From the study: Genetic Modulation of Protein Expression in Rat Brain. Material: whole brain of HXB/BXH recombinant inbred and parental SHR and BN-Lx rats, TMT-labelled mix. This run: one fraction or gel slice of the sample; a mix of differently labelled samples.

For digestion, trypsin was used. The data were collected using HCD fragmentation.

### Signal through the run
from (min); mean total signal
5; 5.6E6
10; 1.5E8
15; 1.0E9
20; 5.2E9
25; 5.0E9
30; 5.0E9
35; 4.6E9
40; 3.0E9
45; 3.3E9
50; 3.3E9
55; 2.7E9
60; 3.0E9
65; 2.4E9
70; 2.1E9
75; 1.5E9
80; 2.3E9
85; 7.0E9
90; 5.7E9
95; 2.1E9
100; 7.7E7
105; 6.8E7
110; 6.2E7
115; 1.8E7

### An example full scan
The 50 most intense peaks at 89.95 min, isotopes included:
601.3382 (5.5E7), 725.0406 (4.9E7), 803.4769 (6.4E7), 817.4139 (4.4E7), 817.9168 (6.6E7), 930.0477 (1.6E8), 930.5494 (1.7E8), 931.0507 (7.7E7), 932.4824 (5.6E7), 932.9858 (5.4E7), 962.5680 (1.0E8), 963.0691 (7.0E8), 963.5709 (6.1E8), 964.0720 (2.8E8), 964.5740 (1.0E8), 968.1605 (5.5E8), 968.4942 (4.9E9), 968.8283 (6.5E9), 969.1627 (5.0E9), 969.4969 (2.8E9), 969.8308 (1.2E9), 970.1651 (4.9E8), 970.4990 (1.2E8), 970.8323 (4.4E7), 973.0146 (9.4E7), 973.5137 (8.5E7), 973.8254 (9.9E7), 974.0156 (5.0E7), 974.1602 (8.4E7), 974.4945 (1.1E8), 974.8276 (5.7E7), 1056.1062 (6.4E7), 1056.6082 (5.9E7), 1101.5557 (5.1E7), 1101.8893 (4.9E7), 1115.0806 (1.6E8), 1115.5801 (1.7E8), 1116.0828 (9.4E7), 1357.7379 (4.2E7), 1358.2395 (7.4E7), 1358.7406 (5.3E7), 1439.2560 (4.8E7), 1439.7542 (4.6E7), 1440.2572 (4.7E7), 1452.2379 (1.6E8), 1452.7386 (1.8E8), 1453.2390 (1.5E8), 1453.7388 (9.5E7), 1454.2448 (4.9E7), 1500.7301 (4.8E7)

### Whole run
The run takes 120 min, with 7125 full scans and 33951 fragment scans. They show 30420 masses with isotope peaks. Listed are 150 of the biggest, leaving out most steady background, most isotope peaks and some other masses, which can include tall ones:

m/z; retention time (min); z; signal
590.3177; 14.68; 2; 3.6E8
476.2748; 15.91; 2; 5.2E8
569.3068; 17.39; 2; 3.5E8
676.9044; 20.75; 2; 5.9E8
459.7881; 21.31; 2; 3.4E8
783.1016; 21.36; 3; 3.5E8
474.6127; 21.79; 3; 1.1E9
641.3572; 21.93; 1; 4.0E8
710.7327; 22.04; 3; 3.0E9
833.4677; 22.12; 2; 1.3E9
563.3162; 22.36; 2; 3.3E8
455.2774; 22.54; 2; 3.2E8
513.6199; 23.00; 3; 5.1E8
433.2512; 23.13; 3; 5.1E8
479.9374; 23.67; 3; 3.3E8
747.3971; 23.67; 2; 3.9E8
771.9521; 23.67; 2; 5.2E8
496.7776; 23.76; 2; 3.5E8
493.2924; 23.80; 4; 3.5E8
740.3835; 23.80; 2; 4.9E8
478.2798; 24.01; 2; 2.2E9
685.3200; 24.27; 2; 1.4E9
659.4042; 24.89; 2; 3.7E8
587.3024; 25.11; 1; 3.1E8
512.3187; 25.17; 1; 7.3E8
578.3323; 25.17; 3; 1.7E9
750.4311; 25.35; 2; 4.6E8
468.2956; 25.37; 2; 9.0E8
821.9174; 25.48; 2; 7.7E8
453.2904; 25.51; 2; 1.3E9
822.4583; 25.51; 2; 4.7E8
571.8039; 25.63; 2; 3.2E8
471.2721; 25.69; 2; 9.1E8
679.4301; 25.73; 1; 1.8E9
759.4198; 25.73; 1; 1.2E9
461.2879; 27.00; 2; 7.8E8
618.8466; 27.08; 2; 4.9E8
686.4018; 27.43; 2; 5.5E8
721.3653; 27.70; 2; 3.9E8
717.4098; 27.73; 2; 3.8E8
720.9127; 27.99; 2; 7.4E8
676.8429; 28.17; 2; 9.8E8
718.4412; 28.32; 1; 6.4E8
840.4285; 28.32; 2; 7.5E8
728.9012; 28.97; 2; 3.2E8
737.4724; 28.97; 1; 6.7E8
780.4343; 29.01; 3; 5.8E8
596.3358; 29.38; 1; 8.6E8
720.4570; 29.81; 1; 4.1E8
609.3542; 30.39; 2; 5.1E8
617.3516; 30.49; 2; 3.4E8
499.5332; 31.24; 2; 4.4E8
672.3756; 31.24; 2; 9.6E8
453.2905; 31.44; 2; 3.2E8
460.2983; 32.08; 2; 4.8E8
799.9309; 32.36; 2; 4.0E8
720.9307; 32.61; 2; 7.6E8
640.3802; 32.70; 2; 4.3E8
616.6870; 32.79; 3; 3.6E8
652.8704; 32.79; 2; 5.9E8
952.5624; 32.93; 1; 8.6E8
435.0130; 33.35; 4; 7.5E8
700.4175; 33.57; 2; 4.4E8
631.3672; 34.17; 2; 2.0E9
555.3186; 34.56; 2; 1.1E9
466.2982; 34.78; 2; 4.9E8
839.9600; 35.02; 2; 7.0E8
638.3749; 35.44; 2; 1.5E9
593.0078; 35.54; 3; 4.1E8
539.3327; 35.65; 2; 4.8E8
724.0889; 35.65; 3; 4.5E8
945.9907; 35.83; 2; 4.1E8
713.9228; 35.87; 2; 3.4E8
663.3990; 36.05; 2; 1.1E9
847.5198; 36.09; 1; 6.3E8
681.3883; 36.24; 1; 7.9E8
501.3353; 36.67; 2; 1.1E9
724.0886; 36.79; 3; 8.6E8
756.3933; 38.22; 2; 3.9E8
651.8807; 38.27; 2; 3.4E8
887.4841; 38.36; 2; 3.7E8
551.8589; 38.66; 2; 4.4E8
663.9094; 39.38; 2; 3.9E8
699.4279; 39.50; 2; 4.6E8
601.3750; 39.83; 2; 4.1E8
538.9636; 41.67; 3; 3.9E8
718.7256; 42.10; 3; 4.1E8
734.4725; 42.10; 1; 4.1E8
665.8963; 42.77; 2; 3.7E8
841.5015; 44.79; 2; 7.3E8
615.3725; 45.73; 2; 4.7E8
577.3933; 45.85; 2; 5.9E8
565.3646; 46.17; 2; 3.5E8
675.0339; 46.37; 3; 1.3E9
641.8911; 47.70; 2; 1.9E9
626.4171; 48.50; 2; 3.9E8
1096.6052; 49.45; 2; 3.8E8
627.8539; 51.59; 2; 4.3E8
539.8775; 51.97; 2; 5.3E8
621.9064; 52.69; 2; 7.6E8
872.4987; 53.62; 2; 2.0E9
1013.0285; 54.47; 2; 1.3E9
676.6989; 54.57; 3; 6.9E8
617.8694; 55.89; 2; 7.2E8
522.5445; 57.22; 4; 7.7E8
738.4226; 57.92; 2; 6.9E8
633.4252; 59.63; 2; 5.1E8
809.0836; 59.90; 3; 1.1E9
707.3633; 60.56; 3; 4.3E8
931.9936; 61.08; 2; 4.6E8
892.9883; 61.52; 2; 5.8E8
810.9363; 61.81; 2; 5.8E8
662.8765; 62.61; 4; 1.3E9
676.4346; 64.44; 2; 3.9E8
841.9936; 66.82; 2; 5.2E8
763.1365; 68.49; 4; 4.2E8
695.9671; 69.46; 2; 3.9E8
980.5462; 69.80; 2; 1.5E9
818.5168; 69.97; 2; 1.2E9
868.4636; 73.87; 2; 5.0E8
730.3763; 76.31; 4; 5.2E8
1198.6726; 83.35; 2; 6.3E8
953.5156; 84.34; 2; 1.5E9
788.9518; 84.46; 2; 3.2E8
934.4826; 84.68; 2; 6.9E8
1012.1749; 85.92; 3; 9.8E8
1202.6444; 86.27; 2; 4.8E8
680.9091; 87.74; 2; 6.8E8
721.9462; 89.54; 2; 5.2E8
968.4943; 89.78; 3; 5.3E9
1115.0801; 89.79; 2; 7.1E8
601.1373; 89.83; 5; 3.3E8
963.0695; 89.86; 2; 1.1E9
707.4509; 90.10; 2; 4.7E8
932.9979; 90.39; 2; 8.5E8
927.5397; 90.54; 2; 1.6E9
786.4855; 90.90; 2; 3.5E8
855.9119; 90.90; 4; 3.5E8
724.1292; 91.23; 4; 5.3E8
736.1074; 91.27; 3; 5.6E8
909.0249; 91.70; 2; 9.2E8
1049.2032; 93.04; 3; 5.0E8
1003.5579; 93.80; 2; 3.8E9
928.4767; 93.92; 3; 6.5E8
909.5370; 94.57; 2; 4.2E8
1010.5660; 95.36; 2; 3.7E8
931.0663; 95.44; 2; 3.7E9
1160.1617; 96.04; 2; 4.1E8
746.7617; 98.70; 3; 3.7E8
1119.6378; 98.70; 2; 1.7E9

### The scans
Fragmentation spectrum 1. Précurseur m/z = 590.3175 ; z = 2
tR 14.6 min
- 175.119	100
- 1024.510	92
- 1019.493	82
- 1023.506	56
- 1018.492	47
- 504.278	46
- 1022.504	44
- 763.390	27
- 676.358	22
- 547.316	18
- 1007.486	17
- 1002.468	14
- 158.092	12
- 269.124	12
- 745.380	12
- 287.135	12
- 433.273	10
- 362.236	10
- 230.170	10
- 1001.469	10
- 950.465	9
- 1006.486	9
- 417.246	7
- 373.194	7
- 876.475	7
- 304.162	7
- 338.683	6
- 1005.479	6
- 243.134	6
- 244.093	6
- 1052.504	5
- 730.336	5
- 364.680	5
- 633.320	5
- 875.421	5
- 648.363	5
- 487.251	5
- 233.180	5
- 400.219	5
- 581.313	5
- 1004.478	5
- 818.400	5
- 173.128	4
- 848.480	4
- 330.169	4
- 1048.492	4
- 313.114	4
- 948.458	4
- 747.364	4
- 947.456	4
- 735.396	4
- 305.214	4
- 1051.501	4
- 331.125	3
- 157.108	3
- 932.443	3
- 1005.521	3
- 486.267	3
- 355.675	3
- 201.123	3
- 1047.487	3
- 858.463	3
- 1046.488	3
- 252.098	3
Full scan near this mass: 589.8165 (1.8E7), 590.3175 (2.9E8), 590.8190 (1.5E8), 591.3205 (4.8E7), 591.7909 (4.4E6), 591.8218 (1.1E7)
First choice: [TMTpro]-GANESLER
P(correct): 0.99
Source protein: Alpha-internexin (Ina, P23565)
Peaks accounted for:
175.119 → y1
304.162 → y2
417.246 → y3
504.278 → y4
633.320 → y5
747.364 → y6
818.400 → y7
362.236 → b1
433.273 → b2
547.316 → b3
676.358 → b4
763.390 → b5
876.475 → b6
1005.521 → b7
157.108 → y1-18
158.092 → y1-17
287.135 → y2-17
400.219 → y3-17
486.267 → y4-18
487.251 → y4-17
730.336 → y6-17
745.380 → b5-18
858.463 → b6-18
648.363 → a4
735.396 → a5
848.480 → a6
581.313 → prec-18^2
313.114 → internal NES-18
330.169 → internal ESL
331.125 → internal NES
305.214 → tag ion

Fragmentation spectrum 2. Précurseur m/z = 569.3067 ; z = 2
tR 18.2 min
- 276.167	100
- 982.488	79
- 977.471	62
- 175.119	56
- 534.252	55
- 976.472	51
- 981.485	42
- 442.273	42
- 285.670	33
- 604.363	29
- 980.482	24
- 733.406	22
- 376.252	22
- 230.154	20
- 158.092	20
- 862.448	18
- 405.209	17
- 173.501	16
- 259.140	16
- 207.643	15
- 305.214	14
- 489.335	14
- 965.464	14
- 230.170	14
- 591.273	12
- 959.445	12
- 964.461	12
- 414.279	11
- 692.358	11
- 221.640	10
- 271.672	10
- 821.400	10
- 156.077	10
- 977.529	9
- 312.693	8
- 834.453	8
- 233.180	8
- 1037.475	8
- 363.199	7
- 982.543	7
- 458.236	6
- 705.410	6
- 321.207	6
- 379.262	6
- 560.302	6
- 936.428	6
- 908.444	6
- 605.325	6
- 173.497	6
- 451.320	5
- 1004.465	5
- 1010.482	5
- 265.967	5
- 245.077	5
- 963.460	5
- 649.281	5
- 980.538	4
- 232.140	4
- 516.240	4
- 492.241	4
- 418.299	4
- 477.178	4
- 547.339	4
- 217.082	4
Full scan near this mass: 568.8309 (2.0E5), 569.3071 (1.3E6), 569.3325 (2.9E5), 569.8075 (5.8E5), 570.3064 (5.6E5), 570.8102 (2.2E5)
First choice: [TMTpro]-ALDEETR
P(correct): 0.90
Next best: [TMTpro]-AIDEETR (0.05)
These differ only by I and L, which have the same mass.
Source protein: Myosin heavy chain 11 (Myh11, A0A8I5ZNN9)
Fragments explained for the leading candidate:
175.119 → y1
276.167 → y2
405.209 → y3
534.252 → y4
649.281 → y5
376.252 → b1
489.335 → b2
604.363 → b3
733.406 → b4
862.448 → b5
158.092 → y1-17
259.140 → y2-17
516.240 → y4-18
705.410 → a4
834.453 → a5
560.302 → prec-18^2
305.214 → tag ion

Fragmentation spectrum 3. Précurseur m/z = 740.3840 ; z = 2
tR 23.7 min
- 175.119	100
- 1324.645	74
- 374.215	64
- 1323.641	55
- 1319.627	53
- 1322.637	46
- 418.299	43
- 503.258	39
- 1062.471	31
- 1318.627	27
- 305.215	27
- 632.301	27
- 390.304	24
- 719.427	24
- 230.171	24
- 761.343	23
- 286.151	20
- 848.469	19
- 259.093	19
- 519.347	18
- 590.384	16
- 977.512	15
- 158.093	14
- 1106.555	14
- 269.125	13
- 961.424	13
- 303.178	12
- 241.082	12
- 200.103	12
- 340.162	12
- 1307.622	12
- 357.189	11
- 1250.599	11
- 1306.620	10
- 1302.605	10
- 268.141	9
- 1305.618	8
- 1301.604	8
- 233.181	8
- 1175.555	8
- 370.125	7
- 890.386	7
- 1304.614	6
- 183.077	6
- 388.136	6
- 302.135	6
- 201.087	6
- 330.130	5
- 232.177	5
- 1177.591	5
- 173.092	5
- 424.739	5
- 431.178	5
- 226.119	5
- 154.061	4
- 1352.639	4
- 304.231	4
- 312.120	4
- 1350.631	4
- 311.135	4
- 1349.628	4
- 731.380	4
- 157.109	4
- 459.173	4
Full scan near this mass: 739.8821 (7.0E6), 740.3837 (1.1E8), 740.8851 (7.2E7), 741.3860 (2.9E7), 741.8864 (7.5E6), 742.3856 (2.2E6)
First choice: [TMTpro]-LTAEEEEAQR
P(correct): 0.99
Source protein: Sodium/calcium exchanger 2 (Slc8a2, P48768)
Peaks accounted for:
175.119 → y1
303.178 → y2
374.215 → y3
503.258 → y4
632.301 → y5
761.343 → y6
890.386 → y7
961.424 → y8
1062.471 → y9
418.299 → b1
519.347 → b2
590.384 → b3
719.427 → b4
848.469 → b5
977.512 → b6
1106.555 → b7
1177.591 → b8
157.109 → y1-18
158.093 → y1-17
286.151 → y2-17
357.189 → y3-17
390.304 → a1
731.380 → prec-18^2
173.092 → internal TA
183.077 → internal AE-18
200.103 → internal AQ
201.087 → internal AE
241.082 → internal EE-18
259.093 → internal EE
302.135 → internal TAE
312.120 → internal AEE-18
330.130 → internal AEE
370.125 → internal EEE-18
388.136 → internal EEE
431.178 → internal TAEE
459.173 → internal AEEE
305.215 → tag ion

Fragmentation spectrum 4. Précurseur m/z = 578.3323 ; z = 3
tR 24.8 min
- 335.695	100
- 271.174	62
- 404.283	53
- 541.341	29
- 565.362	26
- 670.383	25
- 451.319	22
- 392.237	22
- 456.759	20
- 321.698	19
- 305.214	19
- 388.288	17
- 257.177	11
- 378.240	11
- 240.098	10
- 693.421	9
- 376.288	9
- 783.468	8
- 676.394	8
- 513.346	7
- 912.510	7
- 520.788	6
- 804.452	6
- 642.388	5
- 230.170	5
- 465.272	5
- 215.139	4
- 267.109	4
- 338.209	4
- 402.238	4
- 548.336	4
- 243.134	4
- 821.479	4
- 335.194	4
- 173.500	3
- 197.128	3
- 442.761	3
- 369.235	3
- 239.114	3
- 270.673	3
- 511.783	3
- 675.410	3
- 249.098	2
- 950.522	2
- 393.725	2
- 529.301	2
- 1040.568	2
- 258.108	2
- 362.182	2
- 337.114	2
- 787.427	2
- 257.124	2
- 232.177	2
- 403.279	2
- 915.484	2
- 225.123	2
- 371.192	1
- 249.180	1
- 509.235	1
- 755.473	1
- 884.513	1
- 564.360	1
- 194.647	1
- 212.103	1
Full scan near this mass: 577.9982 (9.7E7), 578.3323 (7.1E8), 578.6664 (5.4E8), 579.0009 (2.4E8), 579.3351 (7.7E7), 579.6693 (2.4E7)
First choice: [TMTpro]-VHELEQQNK[TMTpro]
P(correct): 0.99
Source protein: Neurofilament light polypeptide (Nefl, P19527)
Peaks accounted for:
451.319 → y1
565.362 → y2
693.421 → y3
821.479 → y4
950.522 → y5
404.283 → b1
541.341 → b2
271.174 → b2^2
670.383 → b3
335.695 → b3^2
783.468 → b4
392.237 → b4^2
912.510 → b5
456.759 → b5^2
1040.568 → b6
520.788 → b6^2
548.336 → y2-17
675.410 → y3-18
676.394 → y3-17
804.452 → y4-17
511.783 → b6-18^2
376.288 → a1
513.346 → a2
642.388 → a3
755.473 → a4
884.513 → a5
215.139 → internal EL-28
225.123 → internal EL-18
239.114 → internal HE-28
240.098 → internal EQ-18
243.134 → internal EL
249.098 → internal HE-18
257.124 → internal QQ
258.108 → internal EQ
267.109 → internal HE
371.192 → internal LEQ
509.235 → internal HELE
305.214 → tag ion

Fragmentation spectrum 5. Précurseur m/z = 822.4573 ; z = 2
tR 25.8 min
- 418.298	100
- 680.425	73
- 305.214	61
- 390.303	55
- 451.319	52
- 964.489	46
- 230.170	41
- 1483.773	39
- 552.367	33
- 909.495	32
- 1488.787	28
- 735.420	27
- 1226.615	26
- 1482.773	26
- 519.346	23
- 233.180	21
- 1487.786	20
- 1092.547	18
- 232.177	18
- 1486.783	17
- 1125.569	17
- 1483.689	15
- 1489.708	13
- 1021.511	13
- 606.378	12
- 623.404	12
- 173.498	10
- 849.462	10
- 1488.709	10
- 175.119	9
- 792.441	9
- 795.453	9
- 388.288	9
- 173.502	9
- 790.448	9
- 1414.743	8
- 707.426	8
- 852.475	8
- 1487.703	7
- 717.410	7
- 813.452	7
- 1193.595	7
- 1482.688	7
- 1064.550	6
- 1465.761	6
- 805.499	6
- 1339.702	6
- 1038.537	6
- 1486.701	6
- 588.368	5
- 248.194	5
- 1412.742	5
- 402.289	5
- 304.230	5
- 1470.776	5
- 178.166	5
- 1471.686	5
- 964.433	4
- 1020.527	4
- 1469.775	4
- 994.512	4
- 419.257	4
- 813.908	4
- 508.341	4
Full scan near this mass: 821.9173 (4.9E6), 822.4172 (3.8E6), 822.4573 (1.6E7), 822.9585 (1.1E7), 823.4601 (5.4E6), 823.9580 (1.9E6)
First choice: [TMTpro]-ITSEGGDGATK[TMTpro]
P(correct): 0.99
Source protein: Neurofilament medium polypeptide (Nefm, P12839)
Peaks accounted for:
451.319 → y1
552.367 → y2
623.404 → y3
680.425 → y4
795.453 → y5
852.475 → y6
909.495 → y7
1038.537 → y8
1125.569 → y9
1226.615 → y10
418.298 → b1
519.346 → b2
606.378 → b3
735.420 → b4
792.441 → b5
849.462 → b6
964.489 → b7
1021.511 → b8
1092.547 → b9
1193.595 → b10
1020.527 → y8-18
588.368 → b3-18
717.410 → b4-18
390.303 → a1
707.426 → a4
1064.550 → a9
813.452 → prec-18^2
305.214 → tag ion

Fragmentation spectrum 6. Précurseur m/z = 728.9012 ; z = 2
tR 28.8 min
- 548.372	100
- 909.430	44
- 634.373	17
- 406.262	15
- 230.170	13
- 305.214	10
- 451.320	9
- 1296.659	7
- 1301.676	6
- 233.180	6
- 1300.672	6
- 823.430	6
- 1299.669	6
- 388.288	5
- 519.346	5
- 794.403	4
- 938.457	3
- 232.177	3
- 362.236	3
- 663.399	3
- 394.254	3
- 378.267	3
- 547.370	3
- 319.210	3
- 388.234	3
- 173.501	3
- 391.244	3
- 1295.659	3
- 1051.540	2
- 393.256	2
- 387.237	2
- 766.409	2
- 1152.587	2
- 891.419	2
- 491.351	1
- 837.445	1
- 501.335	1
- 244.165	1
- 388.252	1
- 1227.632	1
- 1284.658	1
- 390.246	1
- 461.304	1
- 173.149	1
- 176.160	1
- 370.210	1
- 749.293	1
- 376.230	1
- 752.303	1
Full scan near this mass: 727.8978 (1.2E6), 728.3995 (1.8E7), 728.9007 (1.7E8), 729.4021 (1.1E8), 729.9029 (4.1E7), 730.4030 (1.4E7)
First choice: [TMTpro]-TLDC[Carbamidomethyl]DPK[TMTpro]
P(correct): 0.99
Source protein: Glutamine synthetase (Glul, P09606)
Peaks accounted for:
451.320 → y1
548.372 → y2
663.399 → y3
823.430 → y4
938.457 → y5
1051.540 → y6
406.262 → b1
519.346 → b2
634.373 → b3
794.403 → b4
909.430 → b5
501.335 → b2-18
891.419 → b5-18
378.267 → a1
491.351 → a2
766.409 → a4
305.214 → tag ion

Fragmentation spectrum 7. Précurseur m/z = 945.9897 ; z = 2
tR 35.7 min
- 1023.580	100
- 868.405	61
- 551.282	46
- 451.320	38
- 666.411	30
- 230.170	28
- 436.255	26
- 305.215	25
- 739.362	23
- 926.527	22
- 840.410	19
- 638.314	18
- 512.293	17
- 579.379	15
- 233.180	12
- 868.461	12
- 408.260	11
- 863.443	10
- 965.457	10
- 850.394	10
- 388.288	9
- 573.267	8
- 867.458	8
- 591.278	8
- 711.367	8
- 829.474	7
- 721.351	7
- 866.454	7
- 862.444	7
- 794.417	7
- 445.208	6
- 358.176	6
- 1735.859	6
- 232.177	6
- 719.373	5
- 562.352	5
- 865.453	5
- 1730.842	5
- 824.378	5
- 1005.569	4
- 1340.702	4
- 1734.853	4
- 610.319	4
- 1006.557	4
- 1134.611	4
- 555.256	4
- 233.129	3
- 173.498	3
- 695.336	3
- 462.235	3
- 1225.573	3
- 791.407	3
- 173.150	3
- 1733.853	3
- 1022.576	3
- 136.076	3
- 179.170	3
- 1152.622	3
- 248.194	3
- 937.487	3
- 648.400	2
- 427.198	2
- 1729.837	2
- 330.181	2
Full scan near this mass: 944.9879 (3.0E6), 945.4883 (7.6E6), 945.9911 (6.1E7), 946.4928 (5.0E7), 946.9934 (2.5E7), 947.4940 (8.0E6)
First choice: [TMTpro]-MDSTEPPYSQK[TMTpro]
P(correct): 0.99
Source protein: Elongation factor 1-alpha 1 (Eef1a1, P62630)
Peaks accounted for:
451.320 → y1
579.379 → y2
666.411 → y3
829.474 → y4
926.527 → y5
1023.580 → y6
512.293 → y6^2
1152.622 → y7
1340.702 → y9
436.255 → b1
551.282 → b2
638.314 → b3
739.362 → b4
868.405 → b5
965.457 → b6
1225.573 → b8
562.352 → y2-17
648.400 → y3-18
1005.569 → y6-18
1006.557 → y6-17
1134.611 → y7-18
721.351 → b4-18
850.394 → b5-18
408.260 → a1
610.319 → a3
711.367 → a4
840.410 → a5
937.487 → prec-17^2
358.176 → internal PPY
445.208 → internal PPYS
573.267 → internal PPYSQ
136.076 → imm(Y)
305.215 → tag ion

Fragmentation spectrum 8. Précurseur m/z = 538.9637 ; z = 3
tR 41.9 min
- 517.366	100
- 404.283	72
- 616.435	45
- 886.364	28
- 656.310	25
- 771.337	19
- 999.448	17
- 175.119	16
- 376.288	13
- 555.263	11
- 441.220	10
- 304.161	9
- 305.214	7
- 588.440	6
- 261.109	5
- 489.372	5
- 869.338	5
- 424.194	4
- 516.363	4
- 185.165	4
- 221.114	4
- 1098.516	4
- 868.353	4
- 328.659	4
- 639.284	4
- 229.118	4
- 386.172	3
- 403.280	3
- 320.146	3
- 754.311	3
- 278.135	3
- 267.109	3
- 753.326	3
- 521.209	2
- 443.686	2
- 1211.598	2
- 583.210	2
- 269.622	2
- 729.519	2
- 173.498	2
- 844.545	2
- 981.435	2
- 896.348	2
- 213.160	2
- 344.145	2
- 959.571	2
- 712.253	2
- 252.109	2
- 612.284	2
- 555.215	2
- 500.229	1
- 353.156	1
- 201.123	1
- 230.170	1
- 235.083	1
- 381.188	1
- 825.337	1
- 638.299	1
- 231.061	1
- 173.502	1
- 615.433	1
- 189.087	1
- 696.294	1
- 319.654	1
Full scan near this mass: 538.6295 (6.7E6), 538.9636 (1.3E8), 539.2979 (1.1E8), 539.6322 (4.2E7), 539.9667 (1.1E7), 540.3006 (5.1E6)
First choice: [TMTpro]-VLVLDDTNHER
P(correct): 0.99
Source protein: 2',3'-cyclic-nucleotide 3'-phosphodiesterase (Cnp, P13233)
Peaks accounted for:
175.119 → y1
304.161 → y2
441.220 → y3
221.114 → y3^2
555.263 → y4
278.135 → y4^2
656.310 → y5
328.659 → y5^2
771.337 → y6
386.172 → y6^2
886.364 → y7
443.686 → y7^2
999.448 → y8
500.229 → y8^2
1098.516 → y9
1211.598 → y10
404.283 → b1
517.366 → b2
616.435 → b3
729.519 → b4
844.545 → b5
959.571 → b6
424.194 → y3-17
269.622 → y4-17^2
638.299 → y5-18
639.284 → y5-17
319.654 → y5-18^2
320.146 → y5-17^2
753.326 → y6-18
754.311 → y6-17
868.353 → y7-18
869.338 → y7-17
981.435 → y8-18
376.288 → a1
489.372 → a2
588.440 → a3
185.165 → internal LV-28
201.123 → internal LD-28
213.160 → internal LV
229.118 → internal LD
231.061 → internal DD
252.109 → internal NH
267.109 → internal HE
344.145 → internal LDD
353.156 → internal TNH
305.214 → tag ion

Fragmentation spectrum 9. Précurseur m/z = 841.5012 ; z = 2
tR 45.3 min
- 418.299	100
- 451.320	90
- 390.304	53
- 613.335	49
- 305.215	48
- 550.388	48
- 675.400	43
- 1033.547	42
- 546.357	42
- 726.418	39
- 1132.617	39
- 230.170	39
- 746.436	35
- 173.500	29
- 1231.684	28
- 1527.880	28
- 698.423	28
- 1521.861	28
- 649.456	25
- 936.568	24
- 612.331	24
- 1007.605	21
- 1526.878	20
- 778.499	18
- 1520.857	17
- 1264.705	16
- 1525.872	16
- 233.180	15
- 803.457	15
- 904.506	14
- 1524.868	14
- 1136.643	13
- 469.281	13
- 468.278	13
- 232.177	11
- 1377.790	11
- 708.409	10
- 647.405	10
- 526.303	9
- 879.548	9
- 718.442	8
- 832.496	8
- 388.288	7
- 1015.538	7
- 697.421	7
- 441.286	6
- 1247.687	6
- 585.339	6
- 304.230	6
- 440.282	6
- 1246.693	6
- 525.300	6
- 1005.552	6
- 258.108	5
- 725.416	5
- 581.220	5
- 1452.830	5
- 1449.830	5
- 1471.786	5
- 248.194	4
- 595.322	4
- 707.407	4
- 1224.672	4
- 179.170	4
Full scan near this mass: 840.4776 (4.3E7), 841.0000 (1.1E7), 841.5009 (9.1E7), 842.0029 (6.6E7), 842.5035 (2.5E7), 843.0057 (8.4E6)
First choice: [TMTpro]-IQEAGTEVVK[TMTpro]
P(correct): 0.99
Source protein: Malate dehydrogenase, mitochondrial (Mdh2, P04636)
Peaks accounted for:
451.320 → y1
550.388 → y2
649.456 → y3
778.499 → y4
879.548 → y5
440.282 → y5^2
936.568 → y6
1007.605 → y7
1136.643 → y8
1264.705 → y9
418.299 → b1
546.357 → b2
675.400 → b3
746.436 → b4
803.457 → b5
904.506 → b6
1033.547 → b7
1132.617 → b8
1231.684 → b9
1246.693 → y9-18
1247.687 → y9-17
1015.538 → b7-18
390.304 → a1
647.405 → a3
718.442 → a4
1005.552 → a7
832.496 → prec-18^2
258.108 → internal QE
305.215 → tag ion

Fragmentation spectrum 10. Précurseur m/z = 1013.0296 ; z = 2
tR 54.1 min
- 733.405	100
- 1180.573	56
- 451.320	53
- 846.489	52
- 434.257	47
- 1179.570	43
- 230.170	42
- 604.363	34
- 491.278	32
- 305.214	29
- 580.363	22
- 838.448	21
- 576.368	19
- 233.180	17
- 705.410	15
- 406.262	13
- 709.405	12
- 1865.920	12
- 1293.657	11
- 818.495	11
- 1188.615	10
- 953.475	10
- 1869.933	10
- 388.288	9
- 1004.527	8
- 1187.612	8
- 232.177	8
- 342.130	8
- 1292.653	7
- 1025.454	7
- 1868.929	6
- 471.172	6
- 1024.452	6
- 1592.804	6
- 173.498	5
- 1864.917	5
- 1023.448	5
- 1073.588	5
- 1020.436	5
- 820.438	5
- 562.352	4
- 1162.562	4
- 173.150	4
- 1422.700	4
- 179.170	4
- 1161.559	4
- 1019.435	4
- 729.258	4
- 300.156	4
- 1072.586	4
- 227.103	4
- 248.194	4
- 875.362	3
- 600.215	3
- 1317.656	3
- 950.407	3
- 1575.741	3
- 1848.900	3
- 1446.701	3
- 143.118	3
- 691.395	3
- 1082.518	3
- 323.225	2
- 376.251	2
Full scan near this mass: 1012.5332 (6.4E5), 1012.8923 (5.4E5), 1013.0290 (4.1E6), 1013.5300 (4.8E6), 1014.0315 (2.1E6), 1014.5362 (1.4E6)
First choice: [TMTpro]-EGLELPEDEEEK[TMTpro]
P(correct): 0.99
Source protein: Heat shock protein HSP 90-beta (Hsp90ab1, P34058) (or a close relative)
Peaks accounted for:
451.320 → y1
580.363 → y2
709.405 → y3
838.448 → y4
953.475 → y5
1082.518 → y6
1179.570 → y7
1292.653 → y8
434.257 → b1
491.278 → b2
604.363 → b3
733.405 → b4
846.489 → b5
1072.586 → b7
1187.612 → b8
562.352 → y2-18
691.395 → y3-18
820.438 → y4-18
1161.559 → y7-18
406.262 → a1
576.368 → a3
705.410 → a4
818.495 → a5
227.103 → internal PE
300.156 → internal GLE
342.130 → internal PED
471.172 → internal PEDE
600.215 → internal PEDEE
729.258 → internal PEDEEE
305.214 → tag ion
1073.588 → b7 M+1
1162.562 → y7-18 M+1
1180.573 → y7 M+1
1188.615 → b8 M+1
1293.657 → y8 M+1

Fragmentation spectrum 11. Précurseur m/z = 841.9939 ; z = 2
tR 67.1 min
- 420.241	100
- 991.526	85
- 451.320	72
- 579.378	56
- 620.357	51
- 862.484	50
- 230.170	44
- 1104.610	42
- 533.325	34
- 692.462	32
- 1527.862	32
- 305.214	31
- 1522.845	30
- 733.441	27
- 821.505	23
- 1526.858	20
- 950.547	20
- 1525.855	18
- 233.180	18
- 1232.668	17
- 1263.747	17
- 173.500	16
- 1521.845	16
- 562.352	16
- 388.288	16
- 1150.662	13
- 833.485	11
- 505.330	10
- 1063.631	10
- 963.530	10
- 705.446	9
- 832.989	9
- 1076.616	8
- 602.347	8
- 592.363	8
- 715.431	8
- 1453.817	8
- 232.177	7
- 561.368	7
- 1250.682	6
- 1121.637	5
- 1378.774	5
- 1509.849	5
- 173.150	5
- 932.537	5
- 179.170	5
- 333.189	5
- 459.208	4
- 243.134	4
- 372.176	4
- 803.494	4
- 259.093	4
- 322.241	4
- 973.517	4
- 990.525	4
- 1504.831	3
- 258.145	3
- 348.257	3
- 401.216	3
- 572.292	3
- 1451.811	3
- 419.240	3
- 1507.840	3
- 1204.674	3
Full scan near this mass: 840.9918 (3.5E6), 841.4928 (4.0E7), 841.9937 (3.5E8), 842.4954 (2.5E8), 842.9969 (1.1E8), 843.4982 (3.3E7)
First choice: [TMTpro]-DLSLEEIQK[TMTpro]
P(correct): 0.99
Source protein: Stathmin (Stmn1, P13668) (or a close relative)
Peaks accounted for:
451.320 → y1
579.378 → y2
692.462 → y3
821.505 → y4
950.547 → y5
1063.631 → y6
1150.662 → y7
1263.747 → y8
420.241 → b1
533.325 → b2
620.357 → b3
733.441 → b4
862.484 → b5
991.526 → b6
1104.610 → b7
1232.668 → b8
561.368 → y2-18
562.352 → y2-17
803.494 → y4-18
932.537 → y5-18
602.347 → b3-18
715.431 → b4-18
973.517 → b6-18
505.330 → a2
592.363 → a3
705.446 → a4
963.530 → a6
1076.616 → a7
1204.674 → a8
832.989 → prec-18^2
833.485 → prec-17^2
243.134 → internal LE
259.093 → internal EE
372.176 → internal LEE
459.208 → internal SLEE
305.214 → tag ion

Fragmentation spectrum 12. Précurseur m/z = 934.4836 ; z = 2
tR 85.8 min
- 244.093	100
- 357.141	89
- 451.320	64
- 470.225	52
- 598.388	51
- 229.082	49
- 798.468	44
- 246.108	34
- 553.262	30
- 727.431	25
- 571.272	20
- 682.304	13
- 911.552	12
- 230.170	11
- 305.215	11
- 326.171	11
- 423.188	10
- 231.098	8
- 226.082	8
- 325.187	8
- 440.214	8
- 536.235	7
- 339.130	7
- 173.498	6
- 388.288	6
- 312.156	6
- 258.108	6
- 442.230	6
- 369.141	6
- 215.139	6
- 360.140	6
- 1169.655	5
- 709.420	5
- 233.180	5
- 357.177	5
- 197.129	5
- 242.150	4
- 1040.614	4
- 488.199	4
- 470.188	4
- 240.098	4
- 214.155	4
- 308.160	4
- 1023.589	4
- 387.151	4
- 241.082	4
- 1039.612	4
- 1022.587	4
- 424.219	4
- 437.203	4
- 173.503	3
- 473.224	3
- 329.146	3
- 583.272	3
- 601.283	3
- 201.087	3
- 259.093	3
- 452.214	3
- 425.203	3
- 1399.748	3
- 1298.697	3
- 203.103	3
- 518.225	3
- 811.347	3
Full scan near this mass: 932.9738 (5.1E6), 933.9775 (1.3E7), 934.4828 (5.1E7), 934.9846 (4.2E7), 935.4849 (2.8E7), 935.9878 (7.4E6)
First choice: [Acetyl]-ADQLTEEQIAEFK[TMTpro]
P(correct): 0.99
Source protein: Calmodulin-1 (Calm1, P0DP29)
Peaks accounted for:
451.320 → y1
598.388 → y2
727.431 → y3
798.468 → y4
911.552 → y5
1039.612 → y6
229.082 → b2
357.141 → b3
470.225 → b4
571.272 → b5
709.420 → y3-18
1022.587 → y6-17
339.130 → b3-18
452.214 → b4-18
553.262 → b5-18
682.304 → b6-18
811.347 → b7-18
201.087 → a2
329.146 → a3
442.230 → a4
197.129 → internal LT-18
203.103 → internal TE-28
214.155 → internal QL-28
215.139 → internal LT
231.098 → internal TE
240.098 → internal EQ-18
241.082 → internal EE-18
242.150 → internal QL
244.093 → internal DQ
258.108 → internal EQ
259.093 → internal EE
357.177 → internal DQL
360.140 → internal TEE
369.141 → internal EEQ-18
387.151 → internal EEQ
473.224 → internal LTEE
488.199 → internal TEEQ
305.215 → tag ion
1023.589 → y6-17 M+1
1040.614 → y6 M+1

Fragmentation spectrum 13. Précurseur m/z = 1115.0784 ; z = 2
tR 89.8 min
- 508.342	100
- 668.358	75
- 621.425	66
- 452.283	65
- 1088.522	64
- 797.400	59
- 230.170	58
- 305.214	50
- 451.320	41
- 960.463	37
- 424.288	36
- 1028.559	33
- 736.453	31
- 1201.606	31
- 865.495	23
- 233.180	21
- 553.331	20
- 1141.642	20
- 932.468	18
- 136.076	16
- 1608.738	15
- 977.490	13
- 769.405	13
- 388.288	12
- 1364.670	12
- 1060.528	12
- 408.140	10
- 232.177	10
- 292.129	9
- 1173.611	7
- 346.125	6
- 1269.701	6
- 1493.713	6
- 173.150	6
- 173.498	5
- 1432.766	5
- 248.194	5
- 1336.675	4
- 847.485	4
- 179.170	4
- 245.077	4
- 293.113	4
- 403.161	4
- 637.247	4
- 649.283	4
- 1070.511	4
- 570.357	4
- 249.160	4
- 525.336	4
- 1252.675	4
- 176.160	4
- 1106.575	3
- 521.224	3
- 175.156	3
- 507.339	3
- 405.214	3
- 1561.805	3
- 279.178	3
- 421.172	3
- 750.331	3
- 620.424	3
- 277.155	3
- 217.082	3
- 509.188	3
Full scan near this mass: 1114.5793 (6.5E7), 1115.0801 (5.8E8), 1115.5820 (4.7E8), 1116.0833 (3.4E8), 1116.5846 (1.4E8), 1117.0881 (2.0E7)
First choice: [TMTpro]-FTDEYQLYEDIGK[TMTpro]
P(correct): 0.99
Source protein: Calcium/calmodulin-dependent protein kinase type II subunit beta (Camk2b, P08413)
Peaks accounted for:
451.320 → y1
508.342 → y2
621.425 → y3
736.453 → y4
865.495 → y5
1028.559 → y6
1141.642 → y7
1269.701 → y8
1432.766 → y9
1561.805 → y10
452.283 → b1
553.331 → b2
668.358 → b3
797.400 → b4
960.463 → b5
1088.522 → b6
1201.606 → b7
1364.670 → b8
1493.713 → b9
1608.738 → b10
847.485 → y5-18
1252.675 → y8-17
1070.511 → b6-18
424.288 → a1
525.336 → a2
769.405 → a4
932.468 → a5
1060.528 → a6
1173.611 → a7
1336.675 → a8
1106.575 → prec-17^2
217.082 → internal TD
245.077 → internal DE
249.160 → internal LY-28
277.155 → internal LY
292.129 → internal YQ
293.113 → internal EY
346.125 → internal TDE
403.161 → internal EYQ-18
405.214 → internal YQL
408.140 → internal DEY
421.172 → internal EYQ
509.188 → internal TDEY
521.224 → internal LYED
136.076 → imm(Y)
305.214 → tag ion

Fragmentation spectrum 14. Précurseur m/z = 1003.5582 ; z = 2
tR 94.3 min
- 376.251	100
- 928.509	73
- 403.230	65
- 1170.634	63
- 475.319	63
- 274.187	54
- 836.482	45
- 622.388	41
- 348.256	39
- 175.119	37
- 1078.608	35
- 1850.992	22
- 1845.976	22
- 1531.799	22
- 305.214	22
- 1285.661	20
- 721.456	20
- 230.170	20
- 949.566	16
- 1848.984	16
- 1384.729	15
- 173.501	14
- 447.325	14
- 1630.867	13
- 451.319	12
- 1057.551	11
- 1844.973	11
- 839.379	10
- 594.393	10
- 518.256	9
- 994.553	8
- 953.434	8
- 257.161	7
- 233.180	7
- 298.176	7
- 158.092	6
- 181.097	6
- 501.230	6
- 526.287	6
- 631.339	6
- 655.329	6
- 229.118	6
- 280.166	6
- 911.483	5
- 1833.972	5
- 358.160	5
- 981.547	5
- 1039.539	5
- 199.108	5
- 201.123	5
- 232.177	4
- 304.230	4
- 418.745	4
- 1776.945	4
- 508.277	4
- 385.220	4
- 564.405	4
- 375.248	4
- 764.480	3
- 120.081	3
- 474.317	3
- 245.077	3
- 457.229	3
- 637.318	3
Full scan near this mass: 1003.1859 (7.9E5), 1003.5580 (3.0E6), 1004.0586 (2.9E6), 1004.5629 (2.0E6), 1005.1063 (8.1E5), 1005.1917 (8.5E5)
First choice: [TMTpro]-AVFVDLEPTVIDEVR
P(correct): 0.99
Source protein: Tubulin alpha-1B chain (Tuba1b, Q6P9V9) (or a close relative)
Peaks accounted for:
175.119 → y1
274.187 → y2
403.230 → y3
518.256 → y4
631.339 → y5
928.509 → y8
1057.551 → y9
1170.634 → y10
1285.661 → y11
1384.729 → y12
1531.799 → y13
1630.867 → y14
376.251 → b1
475.319 → b2
622.388 → b3
721.456 → b4
836.482 → b5
949.566 → b6
1078.608 → b7
158.092 → y1-17
257.161 → y2-17
385.220 → y3-18
501.230 → y4-17
911.483 → y8-17
1039.539 → y9-18
348.256 → a1
447.325 → a2
594.393 → a3
994.553 → prec-18^2
181.097 → internal PT-18
199.108 → internal PT
201.123 → internal TV
229.118 → internal DL
245.077 → internal DE
280.166 → internal PTV-18
298.176 → internal PTV
358.160 → internal DLE
457.229 → internal VDLE
526.287 → internal PTVID
655.329 → internal PTVIDE
120.081 → imm(F)
305.214 → tag ion

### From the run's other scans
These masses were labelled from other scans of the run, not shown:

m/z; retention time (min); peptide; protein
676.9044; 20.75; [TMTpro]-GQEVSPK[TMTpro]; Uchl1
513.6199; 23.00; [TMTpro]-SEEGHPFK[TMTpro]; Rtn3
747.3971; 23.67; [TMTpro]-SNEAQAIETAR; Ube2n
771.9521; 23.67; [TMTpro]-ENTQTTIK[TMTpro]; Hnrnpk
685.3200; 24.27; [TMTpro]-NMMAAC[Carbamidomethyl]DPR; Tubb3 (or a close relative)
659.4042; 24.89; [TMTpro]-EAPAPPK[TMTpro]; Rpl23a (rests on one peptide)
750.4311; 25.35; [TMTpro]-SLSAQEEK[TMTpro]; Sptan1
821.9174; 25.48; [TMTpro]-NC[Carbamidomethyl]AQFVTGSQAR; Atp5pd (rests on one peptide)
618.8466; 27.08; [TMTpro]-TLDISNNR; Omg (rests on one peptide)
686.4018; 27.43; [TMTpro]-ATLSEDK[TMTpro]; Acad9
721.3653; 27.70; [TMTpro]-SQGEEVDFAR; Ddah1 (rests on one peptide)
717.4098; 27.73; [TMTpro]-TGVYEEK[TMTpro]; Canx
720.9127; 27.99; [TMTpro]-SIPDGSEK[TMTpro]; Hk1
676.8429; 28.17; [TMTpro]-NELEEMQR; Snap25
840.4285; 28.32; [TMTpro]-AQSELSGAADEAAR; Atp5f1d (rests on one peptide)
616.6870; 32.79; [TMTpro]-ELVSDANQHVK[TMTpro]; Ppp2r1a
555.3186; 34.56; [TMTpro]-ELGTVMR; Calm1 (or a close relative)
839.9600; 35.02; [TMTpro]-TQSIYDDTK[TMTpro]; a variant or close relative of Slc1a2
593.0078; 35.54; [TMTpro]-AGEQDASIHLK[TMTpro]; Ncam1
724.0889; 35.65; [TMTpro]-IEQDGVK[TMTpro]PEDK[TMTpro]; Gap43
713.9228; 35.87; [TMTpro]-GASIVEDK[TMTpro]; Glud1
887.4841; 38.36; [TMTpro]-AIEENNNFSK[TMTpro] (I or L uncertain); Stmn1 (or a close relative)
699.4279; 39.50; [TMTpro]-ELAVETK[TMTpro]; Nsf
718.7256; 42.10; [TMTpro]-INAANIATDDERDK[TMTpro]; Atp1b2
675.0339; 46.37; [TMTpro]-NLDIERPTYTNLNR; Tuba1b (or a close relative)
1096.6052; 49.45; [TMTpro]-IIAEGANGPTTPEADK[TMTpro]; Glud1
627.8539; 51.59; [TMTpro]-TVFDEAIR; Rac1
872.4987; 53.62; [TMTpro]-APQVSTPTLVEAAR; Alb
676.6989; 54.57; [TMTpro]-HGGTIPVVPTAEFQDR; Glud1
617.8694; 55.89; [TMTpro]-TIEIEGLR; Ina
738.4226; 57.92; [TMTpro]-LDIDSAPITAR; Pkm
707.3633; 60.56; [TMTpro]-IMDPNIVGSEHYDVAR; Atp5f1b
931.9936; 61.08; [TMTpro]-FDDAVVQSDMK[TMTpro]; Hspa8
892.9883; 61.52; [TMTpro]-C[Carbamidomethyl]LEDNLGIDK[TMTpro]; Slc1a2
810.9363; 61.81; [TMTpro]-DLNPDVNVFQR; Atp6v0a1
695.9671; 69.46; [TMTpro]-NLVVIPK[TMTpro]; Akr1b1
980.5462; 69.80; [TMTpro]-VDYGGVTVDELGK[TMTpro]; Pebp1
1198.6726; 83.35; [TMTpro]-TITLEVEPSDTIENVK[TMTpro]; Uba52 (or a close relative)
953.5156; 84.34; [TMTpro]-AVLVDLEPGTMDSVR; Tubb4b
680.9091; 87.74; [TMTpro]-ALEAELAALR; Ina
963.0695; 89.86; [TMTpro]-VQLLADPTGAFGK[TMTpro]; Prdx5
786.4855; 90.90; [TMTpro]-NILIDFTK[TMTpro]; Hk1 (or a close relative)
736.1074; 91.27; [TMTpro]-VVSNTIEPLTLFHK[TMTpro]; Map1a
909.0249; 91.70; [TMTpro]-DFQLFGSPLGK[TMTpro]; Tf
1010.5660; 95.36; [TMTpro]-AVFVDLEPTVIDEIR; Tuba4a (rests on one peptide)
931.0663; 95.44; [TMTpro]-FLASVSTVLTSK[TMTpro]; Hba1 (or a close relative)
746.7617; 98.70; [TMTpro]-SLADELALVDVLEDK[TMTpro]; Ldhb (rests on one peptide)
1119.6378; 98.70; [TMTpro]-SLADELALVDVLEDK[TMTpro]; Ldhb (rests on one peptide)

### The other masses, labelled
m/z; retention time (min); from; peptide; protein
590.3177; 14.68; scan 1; [TMTpro]-GANESLER; Ina
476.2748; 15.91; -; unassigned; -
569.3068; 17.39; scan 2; [TMTpro]-ALDEETR; Myh11
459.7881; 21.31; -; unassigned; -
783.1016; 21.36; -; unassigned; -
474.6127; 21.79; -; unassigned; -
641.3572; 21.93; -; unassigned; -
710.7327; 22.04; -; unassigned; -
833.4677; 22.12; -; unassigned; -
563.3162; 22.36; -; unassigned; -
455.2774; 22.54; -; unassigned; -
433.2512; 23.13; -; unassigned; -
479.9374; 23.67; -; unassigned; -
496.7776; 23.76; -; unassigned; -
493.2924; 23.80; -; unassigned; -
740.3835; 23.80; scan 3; [TMTpro]-LTAEEEEAQR; Slc8a2
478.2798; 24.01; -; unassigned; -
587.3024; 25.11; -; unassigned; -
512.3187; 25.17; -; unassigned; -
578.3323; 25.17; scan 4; [TMTpro]-VHELEQQNK[TMTpro]; Nefl
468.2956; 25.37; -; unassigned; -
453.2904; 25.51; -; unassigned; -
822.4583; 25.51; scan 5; [TMTpro]-ITSEGGDGATK[TMTpro]; Nefm
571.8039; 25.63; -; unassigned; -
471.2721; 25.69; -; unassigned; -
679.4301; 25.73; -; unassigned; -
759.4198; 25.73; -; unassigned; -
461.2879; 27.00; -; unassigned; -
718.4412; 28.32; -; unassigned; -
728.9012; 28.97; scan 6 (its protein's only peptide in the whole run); [TMTpro]-TLDC[Carbamidomethyl]DPK[TMTpro]; Glul (rests on one peptide)
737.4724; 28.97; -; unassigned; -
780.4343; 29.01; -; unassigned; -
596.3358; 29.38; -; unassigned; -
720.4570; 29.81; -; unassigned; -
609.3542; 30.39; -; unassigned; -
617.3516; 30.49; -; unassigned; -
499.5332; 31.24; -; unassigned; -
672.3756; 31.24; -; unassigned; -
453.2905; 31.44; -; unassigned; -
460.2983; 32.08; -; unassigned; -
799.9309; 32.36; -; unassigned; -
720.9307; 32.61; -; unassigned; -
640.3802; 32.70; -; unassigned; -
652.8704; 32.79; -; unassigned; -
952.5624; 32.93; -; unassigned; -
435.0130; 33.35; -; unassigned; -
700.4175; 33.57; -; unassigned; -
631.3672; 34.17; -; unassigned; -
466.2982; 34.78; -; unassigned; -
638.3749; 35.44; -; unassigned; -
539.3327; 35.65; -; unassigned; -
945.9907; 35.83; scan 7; [TMTpro]-MDSTEPPYSQK[TMTpro]; Eef1a1
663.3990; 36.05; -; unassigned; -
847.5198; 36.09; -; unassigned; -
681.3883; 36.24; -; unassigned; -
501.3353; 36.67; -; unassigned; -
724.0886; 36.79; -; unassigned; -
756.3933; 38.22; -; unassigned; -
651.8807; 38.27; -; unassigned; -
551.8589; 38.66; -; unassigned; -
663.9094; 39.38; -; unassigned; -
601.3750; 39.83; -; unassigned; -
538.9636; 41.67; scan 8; [TMTpro]-VLVLDDTNHER; Cnp
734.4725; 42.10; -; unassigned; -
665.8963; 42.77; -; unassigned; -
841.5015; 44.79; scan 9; [TMTpro]-IQEAGTEVVK[TMTpro]; Mdh2
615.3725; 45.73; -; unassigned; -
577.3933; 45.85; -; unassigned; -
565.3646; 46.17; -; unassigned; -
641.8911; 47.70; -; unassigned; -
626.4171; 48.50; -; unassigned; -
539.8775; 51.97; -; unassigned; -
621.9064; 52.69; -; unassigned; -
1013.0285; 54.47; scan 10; [TMTpro]-EGLELPEDEEEK[TMTpro]; Hsp90ab1 (or a close relative)
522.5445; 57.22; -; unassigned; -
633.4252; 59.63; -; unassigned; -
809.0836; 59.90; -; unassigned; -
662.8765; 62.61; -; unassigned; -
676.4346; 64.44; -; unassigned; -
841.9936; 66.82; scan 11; [TMTpro]-DLSLEEIQK[TMTpro]; Stmn1 (or a close relative)
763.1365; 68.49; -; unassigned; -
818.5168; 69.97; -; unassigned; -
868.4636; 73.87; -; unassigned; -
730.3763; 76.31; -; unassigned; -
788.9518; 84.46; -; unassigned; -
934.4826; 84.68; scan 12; [Acetyl]-ADQLTEEQIAEFK[TMTpro]; Calm1
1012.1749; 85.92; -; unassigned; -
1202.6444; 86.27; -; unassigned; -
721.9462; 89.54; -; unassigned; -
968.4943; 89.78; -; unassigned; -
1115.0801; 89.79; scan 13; [TMTpro]-FTDEYQLYEDIGK[TMTpro]; Camk2b
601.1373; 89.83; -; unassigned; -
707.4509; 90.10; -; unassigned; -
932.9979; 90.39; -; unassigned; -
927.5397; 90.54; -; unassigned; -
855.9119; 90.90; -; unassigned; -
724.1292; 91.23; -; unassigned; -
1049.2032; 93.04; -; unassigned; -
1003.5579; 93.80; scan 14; [TMTpro]-AVFVDLEPTVIDEVR; Tuba1b (or a close relative)
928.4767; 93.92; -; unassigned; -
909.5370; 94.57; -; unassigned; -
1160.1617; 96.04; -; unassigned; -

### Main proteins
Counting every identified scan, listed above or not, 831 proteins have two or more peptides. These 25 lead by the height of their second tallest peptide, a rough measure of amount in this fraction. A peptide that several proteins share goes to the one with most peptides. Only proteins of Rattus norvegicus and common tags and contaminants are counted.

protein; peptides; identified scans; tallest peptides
Tubulin alpha-1B chain (Tuba1b, Q6P9V9) (or a close relative); 10; 32; 3.8E9 1.3E9 9.7E7
Calmodulin-1 (Calm1, P0DP29); 4; 30; 1.1E9 6.9E8 6.6E6
Alpha-internexin (Ina, P23565); 6; 26; 7.2E8 6.8E8 3.6E8
Excitatory amino acid transporter 2 (Slc1a2, P31596); 5; 24; 7.0E8 5.8E8 1.0E7
Glutamate dehydrogenase 1, mitochondrial (Glud1, P10860); 7; 27; 6.9E8 3.8E8 3.4E8
Stathmin (Stmn1, P13668) (or a close relative); 2; 10; 5.2E8 3.7E8
Hexokinase-1 (Hk1, P05708); 7; 13; 7.4E8 3.5E8 3.0E7
Heat shock protein HSP 90-beta (Hsp90ab1, P34058); 4; 23; 1.3E9 3.0E8 1.2E8
Tubulin beta-3 chain (Tubb3, Q4QRB4); 8; 75; 1.4E9 2.7E8 1.0E8
Aldo-keto reductase family 1 member B1 (Akr1b1, P07943); 3; 10; 3.9E8 2.3E8 2.4E7
Sodium/potassium-transporting ATPase subunit beta-2 (Atp1b2, P13638); 2; 11; 4.1E8 2.2E8
Cytoplasmic dynein 1 heavy chain 1 (Dync1h1, P38650); 17; 37; 2.5E8 2.1E8 1.8E8
Phosphoglycerate kinase 1 (Pgk1, P16617); 4; 10; 2.6E8 2.1E8 1.3E8
Neuromodulin (Gap43, P07936); 5; 11; 4.5E8 2.0E8 6.0E7
Spectrin alpha chain, non-erythrocytic 1 (Sptan1, P16086); 17; 43; 4.6E8 1.9E8 1.6E8
Pyruvate dehydrogenase E1 component subunit alpha, somatic form, mitochondrial (Pdha1, P26284); 2; 17; 3.1E8 1.9E8
Plasma membrane calcium-transporting ATPase 2 (Atp2b2, P11506); 8; 20; 1.8E8 1.8E8 1.1E8
Stress-70 protein, mitochondrial (Hspa9, P48721); 5; 26; 2.2E8 1.7E8 1.6E8
Serotransferrin (Tf, P12346); 2; 6; 9.2E8 1.7E8
Clathrin heavy chain 1 (Cltc, P11442); 10; 47; 2.8E8 1.6E8 1.2E8
Protein phosphatase 3 catalytic subunit alpha (Ppp3ca, P63329); 7; 42; 2.7E8 1.6E8 1.0E8
Neurofilament light polypeptide (Nefl, P19527); 6; 16; 1.7E9 1.6E8 1.8E7
Spectrin beta chain (Sptbn1, A6JQC5); 13; 39; 1.5E8 1.5E8 8.1E7
Myelin proteolipid protein (Plp1, P60203); 3; 12; 1.7E8 1.5E8 1.3E8
Neural cell adhesion molecule 1 (Ncam1, P13596); 8; 25; 4.1E8 1.4E8 2.6E7